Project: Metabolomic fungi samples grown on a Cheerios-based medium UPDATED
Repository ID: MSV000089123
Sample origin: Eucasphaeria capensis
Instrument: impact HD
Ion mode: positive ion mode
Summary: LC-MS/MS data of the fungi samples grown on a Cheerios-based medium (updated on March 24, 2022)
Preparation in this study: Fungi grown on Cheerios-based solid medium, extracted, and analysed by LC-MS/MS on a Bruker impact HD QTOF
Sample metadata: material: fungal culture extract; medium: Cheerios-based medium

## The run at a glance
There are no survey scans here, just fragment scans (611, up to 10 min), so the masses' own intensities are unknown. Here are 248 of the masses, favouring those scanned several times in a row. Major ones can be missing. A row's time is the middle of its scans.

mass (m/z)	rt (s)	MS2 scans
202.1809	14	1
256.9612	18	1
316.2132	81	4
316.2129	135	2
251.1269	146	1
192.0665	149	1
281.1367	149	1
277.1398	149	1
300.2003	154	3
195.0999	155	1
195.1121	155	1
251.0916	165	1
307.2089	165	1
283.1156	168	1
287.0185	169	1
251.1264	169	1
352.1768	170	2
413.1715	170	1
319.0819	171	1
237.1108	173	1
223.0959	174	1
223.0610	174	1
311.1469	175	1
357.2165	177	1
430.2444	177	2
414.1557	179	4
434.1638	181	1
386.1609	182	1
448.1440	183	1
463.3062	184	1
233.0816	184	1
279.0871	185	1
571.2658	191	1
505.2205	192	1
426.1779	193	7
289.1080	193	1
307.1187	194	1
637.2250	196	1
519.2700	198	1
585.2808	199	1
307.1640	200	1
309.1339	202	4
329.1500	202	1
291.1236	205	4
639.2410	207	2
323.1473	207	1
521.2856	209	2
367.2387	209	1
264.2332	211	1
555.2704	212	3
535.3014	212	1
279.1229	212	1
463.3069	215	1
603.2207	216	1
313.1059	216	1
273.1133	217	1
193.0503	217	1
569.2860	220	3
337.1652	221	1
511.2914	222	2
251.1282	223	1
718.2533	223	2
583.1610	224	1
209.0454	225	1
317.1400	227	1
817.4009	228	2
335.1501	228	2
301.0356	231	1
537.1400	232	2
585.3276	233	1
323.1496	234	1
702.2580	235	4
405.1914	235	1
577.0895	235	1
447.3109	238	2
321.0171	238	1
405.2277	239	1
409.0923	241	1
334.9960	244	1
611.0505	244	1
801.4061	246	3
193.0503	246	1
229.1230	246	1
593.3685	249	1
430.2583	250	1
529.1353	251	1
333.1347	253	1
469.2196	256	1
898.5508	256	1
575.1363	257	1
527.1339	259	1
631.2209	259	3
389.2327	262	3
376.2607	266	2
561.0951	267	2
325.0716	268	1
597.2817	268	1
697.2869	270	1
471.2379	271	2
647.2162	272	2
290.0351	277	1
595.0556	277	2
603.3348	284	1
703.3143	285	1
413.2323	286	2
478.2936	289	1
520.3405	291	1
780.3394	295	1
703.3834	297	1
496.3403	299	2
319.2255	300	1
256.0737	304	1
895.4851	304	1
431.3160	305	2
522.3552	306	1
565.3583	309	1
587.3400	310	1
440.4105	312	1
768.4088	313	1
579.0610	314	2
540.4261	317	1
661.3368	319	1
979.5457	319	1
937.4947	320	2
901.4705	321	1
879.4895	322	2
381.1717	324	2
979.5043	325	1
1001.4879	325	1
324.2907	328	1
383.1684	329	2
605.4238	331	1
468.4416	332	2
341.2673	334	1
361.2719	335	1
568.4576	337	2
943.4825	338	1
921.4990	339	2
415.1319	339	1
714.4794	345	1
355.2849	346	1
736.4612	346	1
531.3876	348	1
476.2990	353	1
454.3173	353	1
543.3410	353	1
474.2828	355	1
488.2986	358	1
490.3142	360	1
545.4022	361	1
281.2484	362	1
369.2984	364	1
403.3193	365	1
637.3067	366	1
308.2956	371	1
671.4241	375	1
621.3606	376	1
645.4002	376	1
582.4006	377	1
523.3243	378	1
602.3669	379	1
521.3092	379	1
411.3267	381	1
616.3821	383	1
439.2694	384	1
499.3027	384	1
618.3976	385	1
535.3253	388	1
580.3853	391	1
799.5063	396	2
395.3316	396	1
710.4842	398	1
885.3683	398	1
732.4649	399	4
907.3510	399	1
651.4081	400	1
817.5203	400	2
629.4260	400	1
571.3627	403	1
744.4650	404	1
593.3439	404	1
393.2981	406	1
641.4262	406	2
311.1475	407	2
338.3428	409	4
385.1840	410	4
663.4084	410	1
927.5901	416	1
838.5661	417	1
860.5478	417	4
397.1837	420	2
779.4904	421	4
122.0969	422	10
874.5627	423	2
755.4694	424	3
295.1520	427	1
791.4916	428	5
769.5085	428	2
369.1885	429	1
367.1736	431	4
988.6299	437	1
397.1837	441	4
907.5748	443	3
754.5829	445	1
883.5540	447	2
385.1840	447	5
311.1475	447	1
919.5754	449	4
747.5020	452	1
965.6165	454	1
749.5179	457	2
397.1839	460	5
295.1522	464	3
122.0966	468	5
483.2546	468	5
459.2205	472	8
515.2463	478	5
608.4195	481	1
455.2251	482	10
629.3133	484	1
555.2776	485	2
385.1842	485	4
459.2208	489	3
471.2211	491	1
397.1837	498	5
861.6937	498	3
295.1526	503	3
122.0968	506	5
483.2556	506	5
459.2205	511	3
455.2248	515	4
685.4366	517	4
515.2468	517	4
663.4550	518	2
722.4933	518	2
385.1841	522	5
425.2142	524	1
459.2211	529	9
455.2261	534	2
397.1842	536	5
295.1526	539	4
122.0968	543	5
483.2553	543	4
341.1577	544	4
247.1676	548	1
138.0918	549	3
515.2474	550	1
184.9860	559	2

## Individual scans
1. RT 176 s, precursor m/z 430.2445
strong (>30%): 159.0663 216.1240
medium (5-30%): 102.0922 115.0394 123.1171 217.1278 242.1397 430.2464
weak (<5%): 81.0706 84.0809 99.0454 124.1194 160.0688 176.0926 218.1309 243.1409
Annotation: Likely COC(=O)CCC(=O)OCCN1C(C)(C)CC(OC(=O)CCC(=O)OC)CC1(C)C (C21H35NO8, [M+H]+). (p = 0.78). Class: Carboxylic acids and derivatives.
Possible structures for C21H35NO8 [M+H]+ (probability): COC(=O)CCC(=O)OCCN1C(C)(C)CC(OC(=O)CCC(=O)OC)CC1(C)C (0.78); not listed (0.22)
Assigned peaks: 99.0454 C5H7O2+; 102.0922 C5H12NO+; 115.0394 C5H7O3+ from *C(=O)CCC(=O)OC; 123.1171 C9H15+; 159.0663 C7H11O4+ from *CCOC(=O)CCC(=O)OC; 216.1240 C10H18NO4+; 242.1397 C12H20NO4+; 430.2464 C21H36NO8+ (precursor)

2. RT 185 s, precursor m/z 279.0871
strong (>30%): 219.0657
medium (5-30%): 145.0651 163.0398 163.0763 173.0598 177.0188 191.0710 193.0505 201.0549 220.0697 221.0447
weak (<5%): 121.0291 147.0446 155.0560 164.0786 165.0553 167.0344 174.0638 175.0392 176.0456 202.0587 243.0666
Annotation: Tentatively Citreoisocoumarin, CC(=O)CC(O)Cc1cc2cc(O)cc(O)c2c(=O)o1 or a related isomer (C14H14O6, [M+H]+). (p = 0.52). Class: Isocoumarins and derivatives.
Possible structures for C14H14O6 [M+H]+ (probability): Citreoisocoumarin, CC(=O)CC(O)Cc1cc2cc(O)cc(O)c2c(=O)o1 (0.35); not listed (0.65)
Assigned peaks: 121.0291 C7H5O2+; 145.0651 C10H9O+; 163.0398 C9H7O3+; 163.0763 C10H11O2+; 173.0598 C11H9O2+; 177.0188 C9H5O4+; 191.0710 C11H11O3+ loss of C3H4O3; 193.0505 C10H9O4+ loss of C4H6O2; 201.0549 C12H9O3+ loss of C2H6O3; 219.0657 C12H11O4+ loss of C2H4O2; 221.0447 C11H9O5+ loss of C3H6O

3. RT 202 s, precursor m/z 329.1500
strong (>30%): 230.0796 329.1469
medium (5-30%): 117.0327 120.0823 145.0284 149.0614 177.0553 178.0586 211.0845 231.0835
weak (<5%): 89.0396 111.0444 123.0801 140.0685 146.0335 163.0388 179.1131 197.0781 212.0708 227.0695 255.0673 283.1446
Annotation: Tentatively acetyl-phenylalanylvaline, CC(=O)NC(Cc1ccccc1)C(=O)NC(C(=O)O)C(C)C or a related isomer (C16H22N2O4, [M+Na]+). (p = 0.63). Class: Carboxylic acids and derivatives.
Assigned peaks: 120.0823 C8H10N+; 145.0284 C9H5O2+; 149.0614 C9H9O2+; 177.0553 C10H9O3+; 211.0845 C11H12N2NaO+; 212.0708 C13H10NO2+; 230.0796 C11H13NNaO3+ loss of C5H9NO; 329.1469 C16H22N2NaO4+ (precursor)

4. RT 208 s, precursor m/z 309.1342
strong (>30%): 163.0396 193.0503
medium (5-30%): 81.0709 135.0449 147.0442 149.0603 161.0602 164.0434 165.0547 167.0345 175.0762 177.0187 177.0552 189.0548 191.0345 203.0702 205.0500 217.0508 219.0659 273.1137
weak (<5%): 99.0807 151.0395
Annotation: [M+H]+ of 5,13,15-trihydroxy-9-methyl-10-oxabicyclo[10.4.0]hexadeca-1(12),13,15-triene-3,11-dione (C16H20O6); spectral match. CC1CCCC(O)CC(=O)Cc2cc(O)cc(O)c2C(=O)O1. (Macrolides and analogues).
Assigned peaks: 81.0709 C6H9+; 135.0449 C8H7O2+; 147.0442 C9H7O2+; 149.0603 C9H9O2+; 151.0395 C8H7O3+; 161.0602 C10H9O2+; 163.0396 C9H7O3+; 165.0547 C9H9O3+; 167.0345 C8H7O4+; 175.0762 C11H11O2+; 177.0187 C9H5O4+; 177.0552 C10H9O3+; 189.0548 C11H9O3+; 191.0345 C10H7O4+; 193.0503 C10H9O4+; 203.0702 C12H11O3+; 205.0500 C11H9O4+; 219.0659 C12H11O4+ loss of C4H10O2; 273.1137 C16H17O4+ loss of 2 H2O

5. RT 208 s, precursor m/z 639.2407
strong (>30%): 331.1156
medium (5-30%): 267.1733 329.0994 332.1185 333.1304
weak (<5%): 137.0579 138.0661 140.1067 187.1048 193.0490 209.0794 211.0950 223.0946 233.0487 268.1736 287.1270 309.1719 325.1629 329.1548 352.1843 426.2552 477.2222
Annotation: Appears at about the same time as scan 4, and together they fit one molecule, C16H20O6, as [M+H]+ there and [2M+Na]+ here. Without that clue: Tentatively CC1CCCC(O)CC(=O)Cc2cc(O)cc(O)c2C(=O)O1 or a related isomer (C16H20O6, [2M+Na]+). (p = 0.62). Class: Macrolides and analogues. This ion alone may not settle the call.
Assigned peaks: 309.1719 C17H25O5+

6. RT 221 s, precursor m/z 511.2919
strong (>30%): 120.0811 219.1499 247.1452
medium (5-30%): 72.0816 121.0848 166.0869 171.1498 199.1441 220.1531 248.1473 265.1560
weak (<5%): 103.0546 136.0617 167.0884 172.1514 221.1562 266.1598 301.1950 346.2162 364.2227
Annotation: Likely Bilaid A, CC(C)C(NC(=O)C(N)Cc1ccccc1)C(=O)NC(C(=O)NC(Cc1ccccc1)C(=O)O)C(C)C or a close isomer (C28H38N4O5, [M+H]+). (p = 0.71).
Assigned peaks: 72.0816 C4H10N+; 120.0811 C8H10N+; 166.0869 C9H12NO2+; 171.1498 C9H19N2O+; 199.1441 C10H19N2O2+; 219.1499 C13H19N2O+; 247.1452 C14H19N2O2+; 265.1560 C14H21N2O3+

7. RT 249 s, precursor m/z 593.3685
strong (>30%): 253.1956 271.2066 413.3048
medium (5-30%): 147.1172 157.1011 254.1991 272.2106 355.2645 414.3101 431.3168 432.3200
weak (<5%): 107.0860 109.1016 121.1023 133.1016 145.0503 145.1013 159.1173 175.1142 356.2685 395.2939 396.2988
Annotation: Tentatively CC1C2C(CC3C4CC=C5CC(O)CCC5(C)C4CCC32C)OC12CCC(C)(COC1OC(CO)C(O)C(O)C1O)O2 or a related isomer (C33H52O9, [M+H]+). (p = 0.50). Class: Steroids and steroid derivatives.
Assigned peaks: 121.1023 C9H13+; 147.1172 C11H15+; 157.1011 C12H13+; 253.1956 C19H25+; 271.2066 C19H27O+; 355.2645 C24H35O2+; 395.2939 C27H39O2+; 413.3048 C27H41O3+; 431.3168 C27H43O4+

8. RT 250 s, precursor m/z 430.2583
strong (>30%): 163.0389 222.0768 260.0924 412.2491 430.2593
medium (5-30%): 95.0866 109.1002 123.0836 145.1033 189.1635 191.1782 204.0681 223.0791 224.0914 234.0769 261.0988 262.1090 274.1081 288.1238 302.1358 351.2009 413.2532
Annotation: C25H35NO5, [M+H]+: Stachybotramide or an isomer (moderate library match). C12(Cc3c(O)cc4c(c3O1)CN(CCO)C4=O)C(C)CCC1C(C)(C)C(O)CCC12C. Belongs to Isoindoles and derivatives.
Assigned peaks: 95.0866 C7H11+; 189.1635 C14H21+; 222.0768 C11H12NO4+; 224.0914 C11H14NO4+; 234.0769 C12H12NO4+; 260.0924 C14H14NO4+; 262.1090 C14H16NO4+; 274.1081 C15H16NO4+; 288.1238 C16H18NO4+; 412.2491 C25H34NO4+ loss of H2O; 430.2593 C25H36NO5+ (precursor)

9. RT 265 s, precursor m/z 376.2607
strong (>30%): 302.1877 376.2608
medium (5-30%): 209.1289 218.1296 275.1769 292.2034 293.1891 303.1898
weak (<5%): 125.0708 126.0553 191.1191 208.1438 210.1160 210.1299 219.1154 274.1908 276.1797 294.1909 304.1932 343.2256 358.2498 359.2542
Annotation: Likely CC(C)(C)C(=O)Nc1cc(NC(=O)C(C)(C)C)cc(NC(=O)C(C)(C)C)c1 (C21H33N3O3, [M+H]+). (p = 0.71). Class: Benzene and substituted derivatives.
Possible structures for C21H33N3O3 [M+H]+ (probability): CC(C)(C)C(=O)Nc1cc(NC(=O)C(C)(C)C)cc(NC(=O)C(C)(C)C)c1 (0.71); not listed (0.29)
Assigned peaks: 125.0708 C6H9N2O+; 126.0553 C6H8NO2+; 208.1438 C11H18N3O+; 209.1289 C11H17N2O2+; 218.1296 C12H16N3O+; 274.1908 C16H24N3O+; 275.1769 C16H23N2O2+ from *c1cc(NC(=O)C(C)(C)C)cc(NC(=O)C(C)(C)C)c1; 292.2034 C16H26N3O2+ from *Nc1cc(NC(=O)C(C)(C)C)cc(NC(=O)C(C)(C)C)c1; 302.1877 C17H24N3O2+ loss of C4H10O; 358.2498 C21H32N3O2+ loss of H2O; 376.2608 C21H34N3O3+ (precursor)

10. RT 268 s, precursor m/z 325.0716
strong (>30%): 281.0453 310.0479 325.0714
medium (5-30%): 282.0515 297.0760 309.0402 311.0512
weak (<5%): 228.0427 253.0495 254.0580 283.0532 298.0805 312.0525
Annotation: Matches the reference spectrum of Sterigmatocystin. Formula C18H12O6, ion [M+H]+, structure c1(OC)cc2c(c3oc4cccc(O)c4c(=O)c13)C1C=COC1O2. (Phenylpropanoids and polyketides / Sterigmatocystins).
Assigned peaks: 253.0495 C15H9O4+ loss of C3H4O2; 281.0453 C16H9O5+ loss of C2H4O; 297.0760 C17H13O5+ loss of CO; 309.0402 C17H9O6+ loss of CH4; 310.0479 C17H10O6+•; 325.0714 C18H13O6+ (precursor)

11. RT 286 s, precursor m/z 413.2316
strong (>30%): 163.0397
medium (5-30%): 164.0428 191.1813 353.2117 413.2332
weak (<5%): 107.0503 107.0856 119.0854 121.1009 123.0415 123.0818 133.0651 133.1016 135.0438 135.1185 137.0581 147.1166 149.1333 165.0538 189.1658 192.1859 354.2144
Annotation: Tentatively Stachybotrysin B, CC(=O)OC1CCC2(C)C(CCC(C)C23Cc2c(O)cc(CO)c(C=O)c2O3)C1(C)C or a related isomer (C25H34O6, [M+H-H2O]+). (p = 0.61).
Possible structures for C25H34O6 [M+H-H2O]+ (probability): Stachybotrysin B, CC(=O)OC1CCC2(C)C(CCC(C)C23Cc2c(O)cc(CO)c(C=O)c2O3)C1(C)C (0.06); Myrothecisin C, CC(=O)OC1CC=C2C(CCC(C)C2(C)Cc2c(O)cc(CO)c(C=O)c2O)C1(C)C (0.05); not listed (0.89)
Assigned peaks: 163.0397 C9H7O3+; 191.1813 C14H23+; 353.2117 C23H29O3+ loss of C2H4O2; 413.2332 C25H33O5+ (precursor)

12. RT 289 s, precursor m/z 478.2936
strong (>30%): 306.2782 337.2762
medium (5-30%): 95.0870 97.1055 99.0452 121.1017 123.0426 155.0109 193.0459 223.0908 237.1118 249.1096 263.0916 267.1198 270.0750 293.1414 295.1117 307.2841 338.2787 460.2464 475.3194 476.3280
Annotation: LPE 18:2, C23H44NO7P, [M+H]+; lysophosphatidylethanolamine by its class-specific fragments.
Assigned peaks: 95.0870 C7H11+; 99.0452 C5H7O2+; 121.1017 C9H13+; 155.0109 C3H8O5P+; 237.1118 C13H17O4+; 270.0750 C8H17NO7P+; 306.2782 C20H36NO+; 337.2762 C21H37O3+

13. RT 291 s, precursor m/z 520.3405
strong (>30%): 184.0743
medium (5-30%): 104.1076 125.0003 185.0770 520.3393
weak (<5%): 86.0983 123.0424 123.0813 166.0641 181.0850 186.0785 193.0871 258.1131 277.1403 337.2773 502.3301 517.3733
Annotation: lysophosphatidylcholine; LPC 18:2; C26H50NO7P; [M+H]+. The chain is known only by its carbons and double bonds.
Assigned peaks: 104.1076 C5H14NO+; 125.0003 C2H6O4P+; 184.0743 C5H15NO4P+; 502.3301 C26H49NO6P+ loss of H2O; 520.3393 C26H51NO7P+ (precursor)

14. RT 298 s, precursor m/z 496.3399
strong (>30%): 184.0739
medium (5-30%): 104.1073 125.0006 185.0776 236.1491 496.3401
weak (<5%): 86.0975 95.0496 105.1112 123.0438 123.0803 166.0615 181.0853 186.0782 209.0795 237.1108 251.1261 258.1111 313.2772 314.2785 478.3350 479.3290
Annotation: Lipid: LPC 16:0 (C24H50NO7P, [M+H]+). Branching and the place of the chain on the backbone are not determined.
Assigned peaks: 104.1073 C5H14NO+; 125.0006 C2H6O4P+; 184.0739 C5H15NO4P+; 496.3401 C24H51NO7P+ (precursor)

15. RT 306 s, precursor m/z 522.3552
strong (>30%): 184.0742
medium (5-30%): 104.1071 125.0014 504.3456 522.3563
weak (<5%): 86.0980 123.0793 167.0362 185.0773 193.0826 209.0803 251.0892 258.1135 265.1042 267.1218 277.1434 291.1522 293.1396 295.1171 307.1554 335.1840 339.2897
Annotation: [M+H]+ of LPC 18:1, C26H52NO7P (rule-based lipid annotation).
Assigned peaks: 104.1071 C5H14NO+; 125.0014 C2H6O4P+; 184.0742 C5H15NO4P+; 504.3456 C26H51NO6P+ loss of H2O; 522.3563 C26H53NO7P+ (precursor)

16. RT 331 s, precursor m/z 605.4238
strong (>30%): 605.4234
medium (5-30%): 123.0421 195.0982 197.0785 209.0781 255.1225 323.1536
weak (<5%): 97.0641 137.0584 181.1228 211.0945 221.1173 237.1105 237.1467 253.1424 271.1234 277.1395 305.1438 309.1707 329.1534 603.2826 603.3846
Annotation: Tentatively Polidocanol, CCCCCCCCCCCCOCCOCCOCCOCCOCCOCCOCCOCCOCCO or a related isomer (C30H62O10, [M+Na]+). This ion alone may not settle the call. (p = 0.66).
Assigned peaks: 97.0641 C6H9O+; 181.1228 C11H17O2+; 605.4234 C30H62NaO10+ (precursor)

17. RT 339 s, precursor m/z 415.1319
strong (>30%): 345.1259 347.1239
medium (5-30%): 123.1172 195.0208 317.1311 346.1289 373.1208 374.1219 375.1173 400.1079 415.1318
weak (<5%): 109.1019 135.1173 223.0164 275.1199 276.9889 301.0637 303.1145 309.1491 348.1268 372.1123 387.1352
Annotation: Tentatively Rubrorotiorin, CCC(C)C=C(C)C=CC1=CC2=C(Cl)C(=O)C3(C)OC(=O)C(C(C)=O)=C3C2=CO1 or a related isomer (C23H23ClO5, [M+H]+). (p = 0.50).
Possible structures for C23H23ClO5 [M+H]+ (probability): Rubrorotiorin, CCC(C)C=C(C)C=CC1=CC2=C(Cl)C(=O)C3(C)OC(=O)C(C(C)=O)=C3C2=CO1 (0.35); CCC(C)C=C(C)C=CC1=CC2=C(Cl)C3=C(C(C)=O)C(=O)OC3(C)C(=O)C2=CO1 (0.16); not listed (0.49)
Assigned peaks: 123.1172 C9H15+; 135.1173 C10H15+; 195.0208 C10H8ClO2+; 223.0164 C11H8ClO3+; 276.9889 C13H6ClO5+; 301.0637 C17H14ClO3+; 317.1311 C19H22ClO2+ loss of C4H2O3; 345.1259 C20H22ClO3+ loss of C3H2O2; 373.1208 C21H22ClO4+ loss of C2H2O; 387.1352 C22H24ClO4+ loss of CO; 415.1318 C23H24ClO5+ (precursor)

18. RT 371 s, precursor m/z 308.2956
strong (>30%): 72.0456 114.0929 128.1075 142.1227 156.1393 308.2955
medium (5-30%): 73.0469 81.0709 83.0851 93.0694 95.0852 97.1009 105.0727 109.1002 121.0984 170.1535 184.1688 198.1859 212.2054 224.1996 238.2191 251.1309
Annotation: Tentatively the lipid FA 18:2 amide of dimethylamine (C20H37NO, [M+H]+). (p = 0.58).
Assigned peaks: 72.0456 C3H6NO+; 81.0709 C6H9+; 83.0851 C6H11+; 93.0694 C7H9+; 95.0852 C7H11+; 97.1009 C7H13+; 114.0929 C6H12NO+; 128.1075 C7H14NO+; 142.1227 C8H16NO+; 156.1393 C9H18NO+; 170.1535 C10H20NO+; 198.1859 C12H24NO+; 238.2191 C15H28NO+ loss of C5H10; 308.2955 C20H38NO+ (precursor)

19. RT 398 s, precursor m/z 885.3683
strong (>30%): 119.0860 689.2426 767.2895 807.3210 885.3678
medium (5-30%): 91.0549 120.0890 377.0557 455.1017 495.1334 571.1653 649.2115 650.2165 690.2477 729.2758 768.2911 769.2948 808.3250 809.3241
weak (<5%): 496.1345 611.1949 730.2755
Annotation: [M+H]+ of C53H58O8P2; best candidate, uncertain: CC(C)(c1ccccc1)c1ccc(OP2(=O)OCC3(CO2)COP(=O)(Oc2ccc(C(C)(C)c4ccccc4)cc2C(C)(C)c2ccccc2)OC3)c(C(C)(C)c2ccccc2)c1. (p = 0.55).
Possible structures for C53H58O8P2 [M+H]+ (probability): CC(C)(c1ccccc1)c1ccc(OP2(=O)OCC3(CO2)COP(=O)(Oc2ccc(C(C)(C)c4ccccc4)cc2C(C)(C)c2ccccc2)OC3)c(C(C)(C)c2ccccc2)c1 (0.55); not listed (0.45)
Assigned peaks: 91.0549 C7H7+; 119.0860 C9H11+; 495.1334 C23H29O8P2+; 729.2758 C41H47O8P2+; 807.3210 C47H53O8P2+ loss of C6H6; 885.3678 C53H59O8P2+ (precursor)

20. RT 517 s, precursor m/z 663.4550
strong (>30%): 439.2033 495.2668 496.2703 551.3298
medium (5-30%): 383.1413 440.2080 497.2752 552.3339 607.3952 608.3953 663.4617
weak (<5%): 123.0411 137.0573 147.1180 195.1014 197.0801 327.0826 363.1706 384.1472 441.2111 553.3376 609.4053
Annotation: Putatively Tris(2,4-di-tert-butylphenyl)phosphate (C42H63O4P, [M+H]+): CC(C)(C)c1ccc(OP(=O)(Oc2ccc(C(C)(C)C)cc2C(C)(C)C)Oc2ccc(C(C)(C)C)cc2C(C)(C)C)c(C(C)(C)C)c1. Compound class: Organic acids and derivatives > Organic phosphoric acids and derivatives.
Assigned peaks: 383.1413 C22H24O4P+; 439.2033 C26H32O4P+; 495.2668 C30H40O4P+; 551.3298 C34H48O4P+; 607.3952 C38H56O4P+ loss of C4H8; 663.4617 C42H64O4P+ (precursor)

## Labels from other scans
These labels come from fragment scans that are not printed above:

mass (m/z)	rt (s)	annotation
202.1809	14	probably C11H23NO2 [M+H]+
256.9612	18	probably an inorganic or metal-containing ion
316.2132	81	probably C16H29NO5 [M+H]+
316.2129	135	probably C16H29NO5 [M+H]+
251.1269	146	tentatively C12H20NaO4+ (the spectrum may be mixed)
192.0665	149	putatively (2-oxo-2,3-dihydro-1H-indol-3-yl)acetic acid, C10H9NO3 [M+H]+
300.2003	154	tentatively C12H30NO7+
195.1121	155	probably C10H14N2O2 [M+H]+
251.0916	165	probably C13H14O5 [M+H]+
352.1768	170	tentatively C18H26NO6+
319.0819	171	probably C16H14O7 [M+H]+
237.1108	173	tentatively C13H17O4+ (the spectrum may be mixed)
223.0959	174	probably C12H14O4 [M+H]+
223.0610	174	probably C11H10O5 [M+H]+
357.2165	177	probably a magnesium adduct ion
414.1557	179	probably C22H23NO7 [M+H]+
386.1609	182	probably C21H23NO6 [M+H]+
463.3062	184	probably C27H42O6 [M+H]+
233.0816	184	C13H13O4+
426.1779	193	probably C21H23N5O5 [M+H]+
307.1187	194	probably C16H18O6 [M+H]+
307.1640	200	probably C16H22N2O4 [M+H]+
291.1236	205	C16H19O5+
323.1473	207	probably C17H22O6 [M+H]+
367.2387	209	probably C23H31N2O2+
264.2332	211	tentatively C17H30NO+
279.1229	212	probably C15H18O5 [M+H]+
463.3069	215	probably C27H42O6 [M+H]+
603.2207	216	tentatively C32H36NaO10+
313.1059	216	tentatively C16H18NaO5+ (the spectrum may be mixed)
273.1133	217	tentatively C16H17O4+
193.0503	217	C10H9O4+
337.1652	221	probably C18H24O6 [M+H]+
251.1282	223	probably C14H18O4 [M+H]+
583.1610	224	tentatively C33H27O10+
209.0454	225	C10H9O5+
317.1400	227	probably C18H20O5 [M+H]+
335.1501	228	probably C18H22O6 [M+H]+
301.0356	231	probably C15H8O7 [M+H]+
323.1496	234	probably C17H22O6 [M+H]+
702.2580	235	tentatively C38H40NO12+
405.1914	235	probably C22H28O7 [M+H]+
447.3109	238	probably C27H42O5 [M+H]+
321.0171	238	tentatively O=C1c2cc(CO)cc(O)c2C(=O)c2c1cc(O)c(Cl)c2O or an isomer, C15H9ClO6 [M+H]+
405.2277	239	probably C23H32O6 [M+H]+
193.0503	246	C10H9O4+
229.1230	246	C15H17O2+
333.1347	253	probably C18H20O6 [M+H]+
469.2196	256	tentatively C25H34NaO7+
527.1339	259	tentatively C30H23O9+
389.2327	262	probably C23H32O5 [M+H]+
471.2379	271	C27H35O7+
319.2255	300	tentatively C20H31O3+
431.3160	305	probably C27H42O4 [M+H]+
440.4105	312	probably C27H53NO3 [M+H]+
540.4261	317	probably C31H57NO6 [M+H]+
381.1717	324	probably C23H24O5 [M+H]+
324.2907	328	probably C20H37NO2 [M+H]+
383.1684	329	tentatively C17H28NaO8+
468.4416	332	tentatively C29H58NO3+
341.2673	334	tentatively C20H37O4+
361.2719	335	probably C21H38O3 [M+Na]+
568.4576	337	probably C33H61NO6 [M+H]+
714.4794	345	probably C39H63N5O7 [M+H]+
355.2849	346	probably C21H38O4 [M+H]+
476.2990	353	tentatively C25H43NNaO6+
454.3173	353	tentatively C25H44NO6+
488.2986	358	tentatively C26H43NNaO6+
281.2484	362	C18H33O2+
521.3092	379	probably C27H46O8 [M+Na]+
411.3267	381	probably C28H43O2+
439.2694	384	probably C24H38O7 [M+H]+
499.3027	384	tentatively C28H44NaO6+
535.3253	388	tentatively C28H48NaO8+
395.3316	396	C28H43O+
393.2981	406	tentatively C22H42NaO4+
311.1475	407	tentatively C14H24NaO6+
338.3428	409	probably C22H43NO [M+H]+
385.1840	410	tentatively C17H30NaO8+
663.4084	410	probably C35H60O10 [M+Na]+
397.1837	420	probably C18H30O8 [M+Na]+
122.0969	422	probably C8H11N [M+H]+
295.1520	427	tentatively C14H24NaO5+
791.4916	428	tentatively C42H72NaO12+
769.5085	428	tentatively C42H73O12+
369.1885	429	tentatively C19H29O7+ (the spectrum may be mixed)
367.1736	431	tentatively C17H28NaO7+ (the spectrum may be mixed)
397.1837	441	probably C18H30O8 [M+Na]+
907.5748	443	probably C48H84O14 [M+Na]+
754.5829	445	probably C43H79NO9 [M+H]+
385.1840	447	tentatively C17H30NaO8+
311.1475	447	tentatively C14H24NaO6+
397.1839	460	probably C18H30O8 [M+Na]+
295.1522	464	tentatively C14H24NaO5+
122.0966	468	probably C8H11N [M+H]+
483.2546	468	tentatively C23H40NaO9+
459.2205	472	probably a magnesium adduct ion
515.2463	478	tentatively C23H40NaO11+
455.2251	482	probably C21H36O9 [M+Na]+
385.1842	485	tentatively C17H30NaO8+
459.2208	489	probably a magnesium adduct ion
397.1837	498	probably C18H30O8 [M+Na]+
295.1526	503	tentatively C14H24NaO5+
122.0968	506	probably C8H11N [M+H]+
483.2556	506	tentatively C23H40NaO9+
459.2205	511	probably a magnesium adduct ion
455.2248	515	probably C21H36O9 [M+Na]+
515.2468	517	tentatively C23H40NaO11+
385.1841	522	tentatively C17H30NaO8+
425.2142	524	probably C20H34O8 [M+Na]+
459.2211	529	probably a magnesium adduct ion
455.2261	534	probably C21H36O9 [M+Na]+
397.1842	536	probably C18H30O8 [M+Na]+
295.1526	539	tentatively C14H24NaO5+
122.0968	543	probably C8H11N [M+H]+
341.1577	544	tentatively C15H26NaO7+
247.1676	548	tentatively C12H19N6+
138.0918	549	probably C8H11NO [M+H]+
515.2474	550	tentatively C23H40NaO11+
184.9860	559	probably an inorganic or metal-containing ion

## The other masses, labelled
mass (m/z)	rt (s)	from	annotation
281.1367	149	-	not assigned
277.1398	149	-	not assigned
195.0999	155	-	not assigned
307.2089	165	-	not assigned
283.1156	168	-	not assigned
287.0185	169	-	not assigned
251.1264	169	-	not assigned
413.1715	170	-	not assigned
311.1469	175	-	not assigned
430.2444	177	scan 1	likely COC(=O)CCC(=O)OCCN1C(C)(C)CC(OC(=O)CCC(=O)OC)CC1(C)C, C21H35NO8 [M+H]+, usually a lab contaminant
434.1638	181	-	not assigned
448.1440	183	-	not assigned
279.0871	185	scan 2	tentatively Citreoisocoumarin or an isomer, C14H14O6 [M+H]+
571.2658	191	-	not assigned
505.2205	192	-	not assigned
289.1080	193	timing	probably [M+H-H2O]+ of the molecule that gives 307.1187 (C16H18O6)
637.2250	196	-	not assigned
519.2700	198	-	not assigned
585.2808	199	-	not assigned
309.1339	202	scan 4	putatively 5,13,15-trihydroxy-9-methyl-10-oxabicyclo[10.4.0]hexadeca-1(12),13,15-triene-3,11-dione, C16H20O6 [M+H]+
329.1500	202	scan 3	tentatively acetyl-phenylalanylvaline or an isomer, C16H22N2O4 [M+Na]+
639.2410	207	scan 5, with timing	tentatively CC1CCCC(O)CC(=O)Cc2cc(O)cc(O)c2C(=O)O1 or an isomer, C16H20O6 [2M+Na]+, though it may just be [2M+Na]+ of the molecule that gives 309.1339 (C16H20O6)
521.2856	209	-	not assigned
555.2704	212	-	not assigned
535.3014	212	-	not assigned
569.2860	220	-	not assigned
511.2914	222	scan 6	likely Bilaid A or an isomer, C28H38N4O5 [M+H]+
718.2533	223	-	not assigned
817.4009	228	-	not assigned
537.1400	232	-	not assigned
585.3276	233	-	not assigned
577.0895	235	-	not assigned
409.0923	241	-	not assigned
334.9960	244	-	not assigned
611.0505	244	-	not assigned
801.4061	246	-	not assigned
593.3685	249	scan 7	tentatively CC1C2C(CC3C4CC=C5CC(O)CCC5(C)C4CCC32C)OC12CCC(C)(COC1OC(CO)C(O)C(O)C1O)O2 or an isomer, C33H52O9 [M+H]+
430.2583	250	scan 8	tentatively Stachybotramide or an isomer, C25H35NO5 [M+H]+
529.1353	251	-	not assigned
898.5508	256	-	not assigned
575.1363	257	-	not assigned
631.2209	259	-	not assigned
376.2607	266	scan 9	likely CC(C)(C)C(=O)Nc1cc(NC(=O)C(C)(C)C)cc(NC(=O)C(C)(C)C)c1, C21H33N3O3 [M+H]+, usually a lab contaminant
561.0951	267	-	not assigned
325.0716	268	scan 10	putatively Sterigmatocystin, C18H12O6 [M+H]+
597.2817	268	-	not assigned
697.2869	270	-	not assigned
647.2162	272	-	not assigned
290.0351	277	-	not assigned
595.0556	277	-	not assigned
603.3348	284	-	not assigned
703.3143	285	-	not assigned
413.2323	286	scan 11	tentatively Stachybotrysin B or an isomer, C25H34O6 [M+H-H2O]+
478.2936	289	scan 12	LPE 18:2, C23H44NO7P [M+H]+
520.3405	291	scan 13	LPC 18:2, C26H50NO7P [M+H]+
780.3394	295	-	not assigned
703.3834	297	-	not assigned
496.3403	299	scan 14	LPC 16:0, C24H50NO7P [M+H]+
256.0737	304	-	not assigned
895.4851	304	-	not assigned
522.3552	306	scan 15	LPC 18:1, C26H52NO7P [M+H]+
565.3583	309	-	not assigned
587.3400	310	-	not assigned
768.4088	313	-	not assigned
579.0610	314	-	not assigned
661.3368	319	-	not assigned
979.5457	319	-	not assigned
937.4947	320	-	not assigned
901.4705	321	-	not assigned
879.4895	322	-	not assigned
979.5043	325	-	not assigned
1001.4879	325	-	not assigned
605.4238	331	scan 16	tentatively Polidocanol or an isomer, C30H62O10 [M+Na]+, usually a lab contaminant
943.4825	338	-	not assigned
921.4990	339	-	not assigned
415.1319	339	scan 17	tentatively Rubrorotiorin or an isomer, C23H23ClO5 [M+H]+
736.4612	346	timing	probably [M+Na]+ of the molecule that gives 714.4794 (C39H63N5O7)
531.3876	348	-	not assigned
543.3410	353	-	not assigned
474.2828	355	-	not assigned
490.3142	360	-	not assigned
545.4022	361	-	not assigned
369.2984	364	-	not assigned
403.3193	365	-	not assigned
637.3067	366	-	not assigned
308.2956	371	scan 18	tentatively FA 18:2 amide of dimethylamine, C20H37NO [M+H]+
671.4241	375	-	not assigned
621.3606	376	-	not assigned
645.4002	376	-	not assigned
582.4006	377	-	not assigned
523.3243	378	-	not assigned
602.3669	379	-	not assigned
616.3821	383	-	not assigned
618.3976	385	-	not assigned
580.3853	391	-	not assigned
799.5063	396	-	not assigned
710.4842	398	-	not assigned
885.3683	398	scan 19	tentatively CC(C)(c1ccccc1)c1ccc(OP2(=O)OCC3(CO2)COP(=O)(Oc2ccc(C(C)(C)c4ccccc4)cc2C(C)(C)c2ccccc2)OC3)c(C(C)(C)c2ccccc2)c1, C53H58O8P2 [M+H]+, usually a lab contaminant
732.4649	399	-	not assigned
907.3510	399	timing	probably [M+Na]+ of the molecule that gives 885.3683 (C53H58O8P2), usually a lab contaminant
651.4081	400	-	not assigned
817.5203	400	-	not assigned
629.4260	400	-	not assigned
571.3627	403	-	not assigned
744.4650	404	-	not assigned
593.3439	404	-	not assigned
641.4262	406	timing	probably [M+H]+ of the molecule that gives 663.4084 (C35H60O10)
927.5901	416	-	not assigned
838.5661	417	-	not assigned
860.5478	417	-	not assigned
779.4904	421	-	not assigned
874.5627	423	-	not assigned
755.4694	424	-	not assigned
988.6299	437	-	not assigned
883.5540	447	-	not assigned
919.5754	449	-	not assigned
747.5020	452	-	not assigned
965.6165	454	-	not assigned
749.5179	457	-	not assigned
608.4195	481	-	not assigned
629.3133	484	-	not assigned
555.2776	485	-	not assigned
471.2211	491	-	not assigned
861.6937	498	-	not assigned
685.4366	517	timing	probably [M+Na]+ of the molecule that gives 663.4550 (putatively Tris(2,4-di-tert-butylphenyl)phosphate), usually a lab contaminant
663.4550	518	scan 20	putatively Tris(2,4-di-tert-butylphenyl)phosphate, C42H63O4P [M+H]+, usually a lab contaminant
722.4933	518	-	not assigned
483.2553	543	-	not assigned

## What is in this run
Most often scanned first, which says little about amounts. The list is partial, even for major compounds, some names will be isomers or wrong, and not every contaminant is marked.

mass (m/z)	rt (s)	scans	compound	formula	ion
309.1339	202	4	putatively 5,13,15-trihydroxy-9-methyl-10-oxabicyclo[10.4.0]hexadeca-1(12),13,15-triene-3,11-dione	C16H20O6	[M+H]+
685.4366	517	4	putatively Tris(2,4-di-tert-butylphenyl)phosphate, usually a lab contaminant	C42H63O4P	probably [M+Na]+
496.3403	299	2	LPC 16:0	C24H50NO7P	[M+H]+
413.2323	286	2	tentatively Stachybotrysin B or an isomer	C25H34O6	[M+H-H2O]+
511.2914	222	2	likely Bilaid A or an isomer	C28H38N4O5	[M+H]+
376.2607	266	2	likely CC(C)(C)C(=O)Nc1cc(NC(=O)C(C)(C)C)cc(NC(=O)C(C)(C)C)c1, usually a lab contaminant	C21H33N3O3	[M+H]+
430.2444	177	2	likely COC(=O)CCC(=O)OCCN1C(C)(C)CC(OC(=O)CCC(=O)OC)CC1(C)C, usually a lab contaminant	C21H35NO8	[M+H]+
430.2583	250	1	tentatively Stachybotramide or an isomer	C25H35NO5	[M+H]+
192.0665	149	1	putatively (2-oxo-2,3-dihydro-1H-indol-3-yl)acetic acid	C10H9NO3	[M+H]+
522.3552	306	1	LPC 18:1	C26H52NO7P	[M+H]+
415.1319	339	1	tentatively Rubrorotiorin or an isomer	C23H23ClO5	[M+H]+
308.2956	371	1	tentatively FA 18:2 amide of dimethylamine	C20H37NO	[M+H]+
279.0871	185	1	tentatively Citreoisocoumarin or an isomer	C14H14O6	[M+H]+
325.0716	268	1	putatively Sterigmatocystin	C18H12O6	[M+H]+
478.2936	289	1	LPE 18:2	C23H44NO7P	[M+H]+
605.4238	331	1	tentatively Polidocanol or an isomer, usually a lab contaminant	C30H62O10	[M+Na]+
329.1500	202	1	tentatively acetyl-phenylalanylvaline or an isomer	C16H22N2O4	[M+Na]+
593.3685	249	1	tentatively CC1C2C(CC3C4CC=C5CC(O)CCC5(C)C4CCC32C)OC12CCC(C)(COC1OC(CO)C(O)C(O)C1O)O2 or an isomer	C33H52O9	[M+H]+
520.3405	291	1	LPC 18:2	C26H50NO7P	[M+H]+
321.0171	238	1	tentatively O=C1c2cc(CO)cc(O)c2C(=O)c2c1cc(O)c(Cl)c2O or an isomer	C15H9ClO6	[M+H]+
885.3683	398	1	tentatively CC(C)(c1ccccc1)c1ccc(OP2(=O)OCC3(CO2)COP(=O)(Oc2ccc(C(C)(C)c4ccccc4)cc2C(C)(C)c2ccccc2)OC3)c(C(C)(C)c2ccccc2)c1, usually a lab contaminant	C53H58O8P2	[M+H]+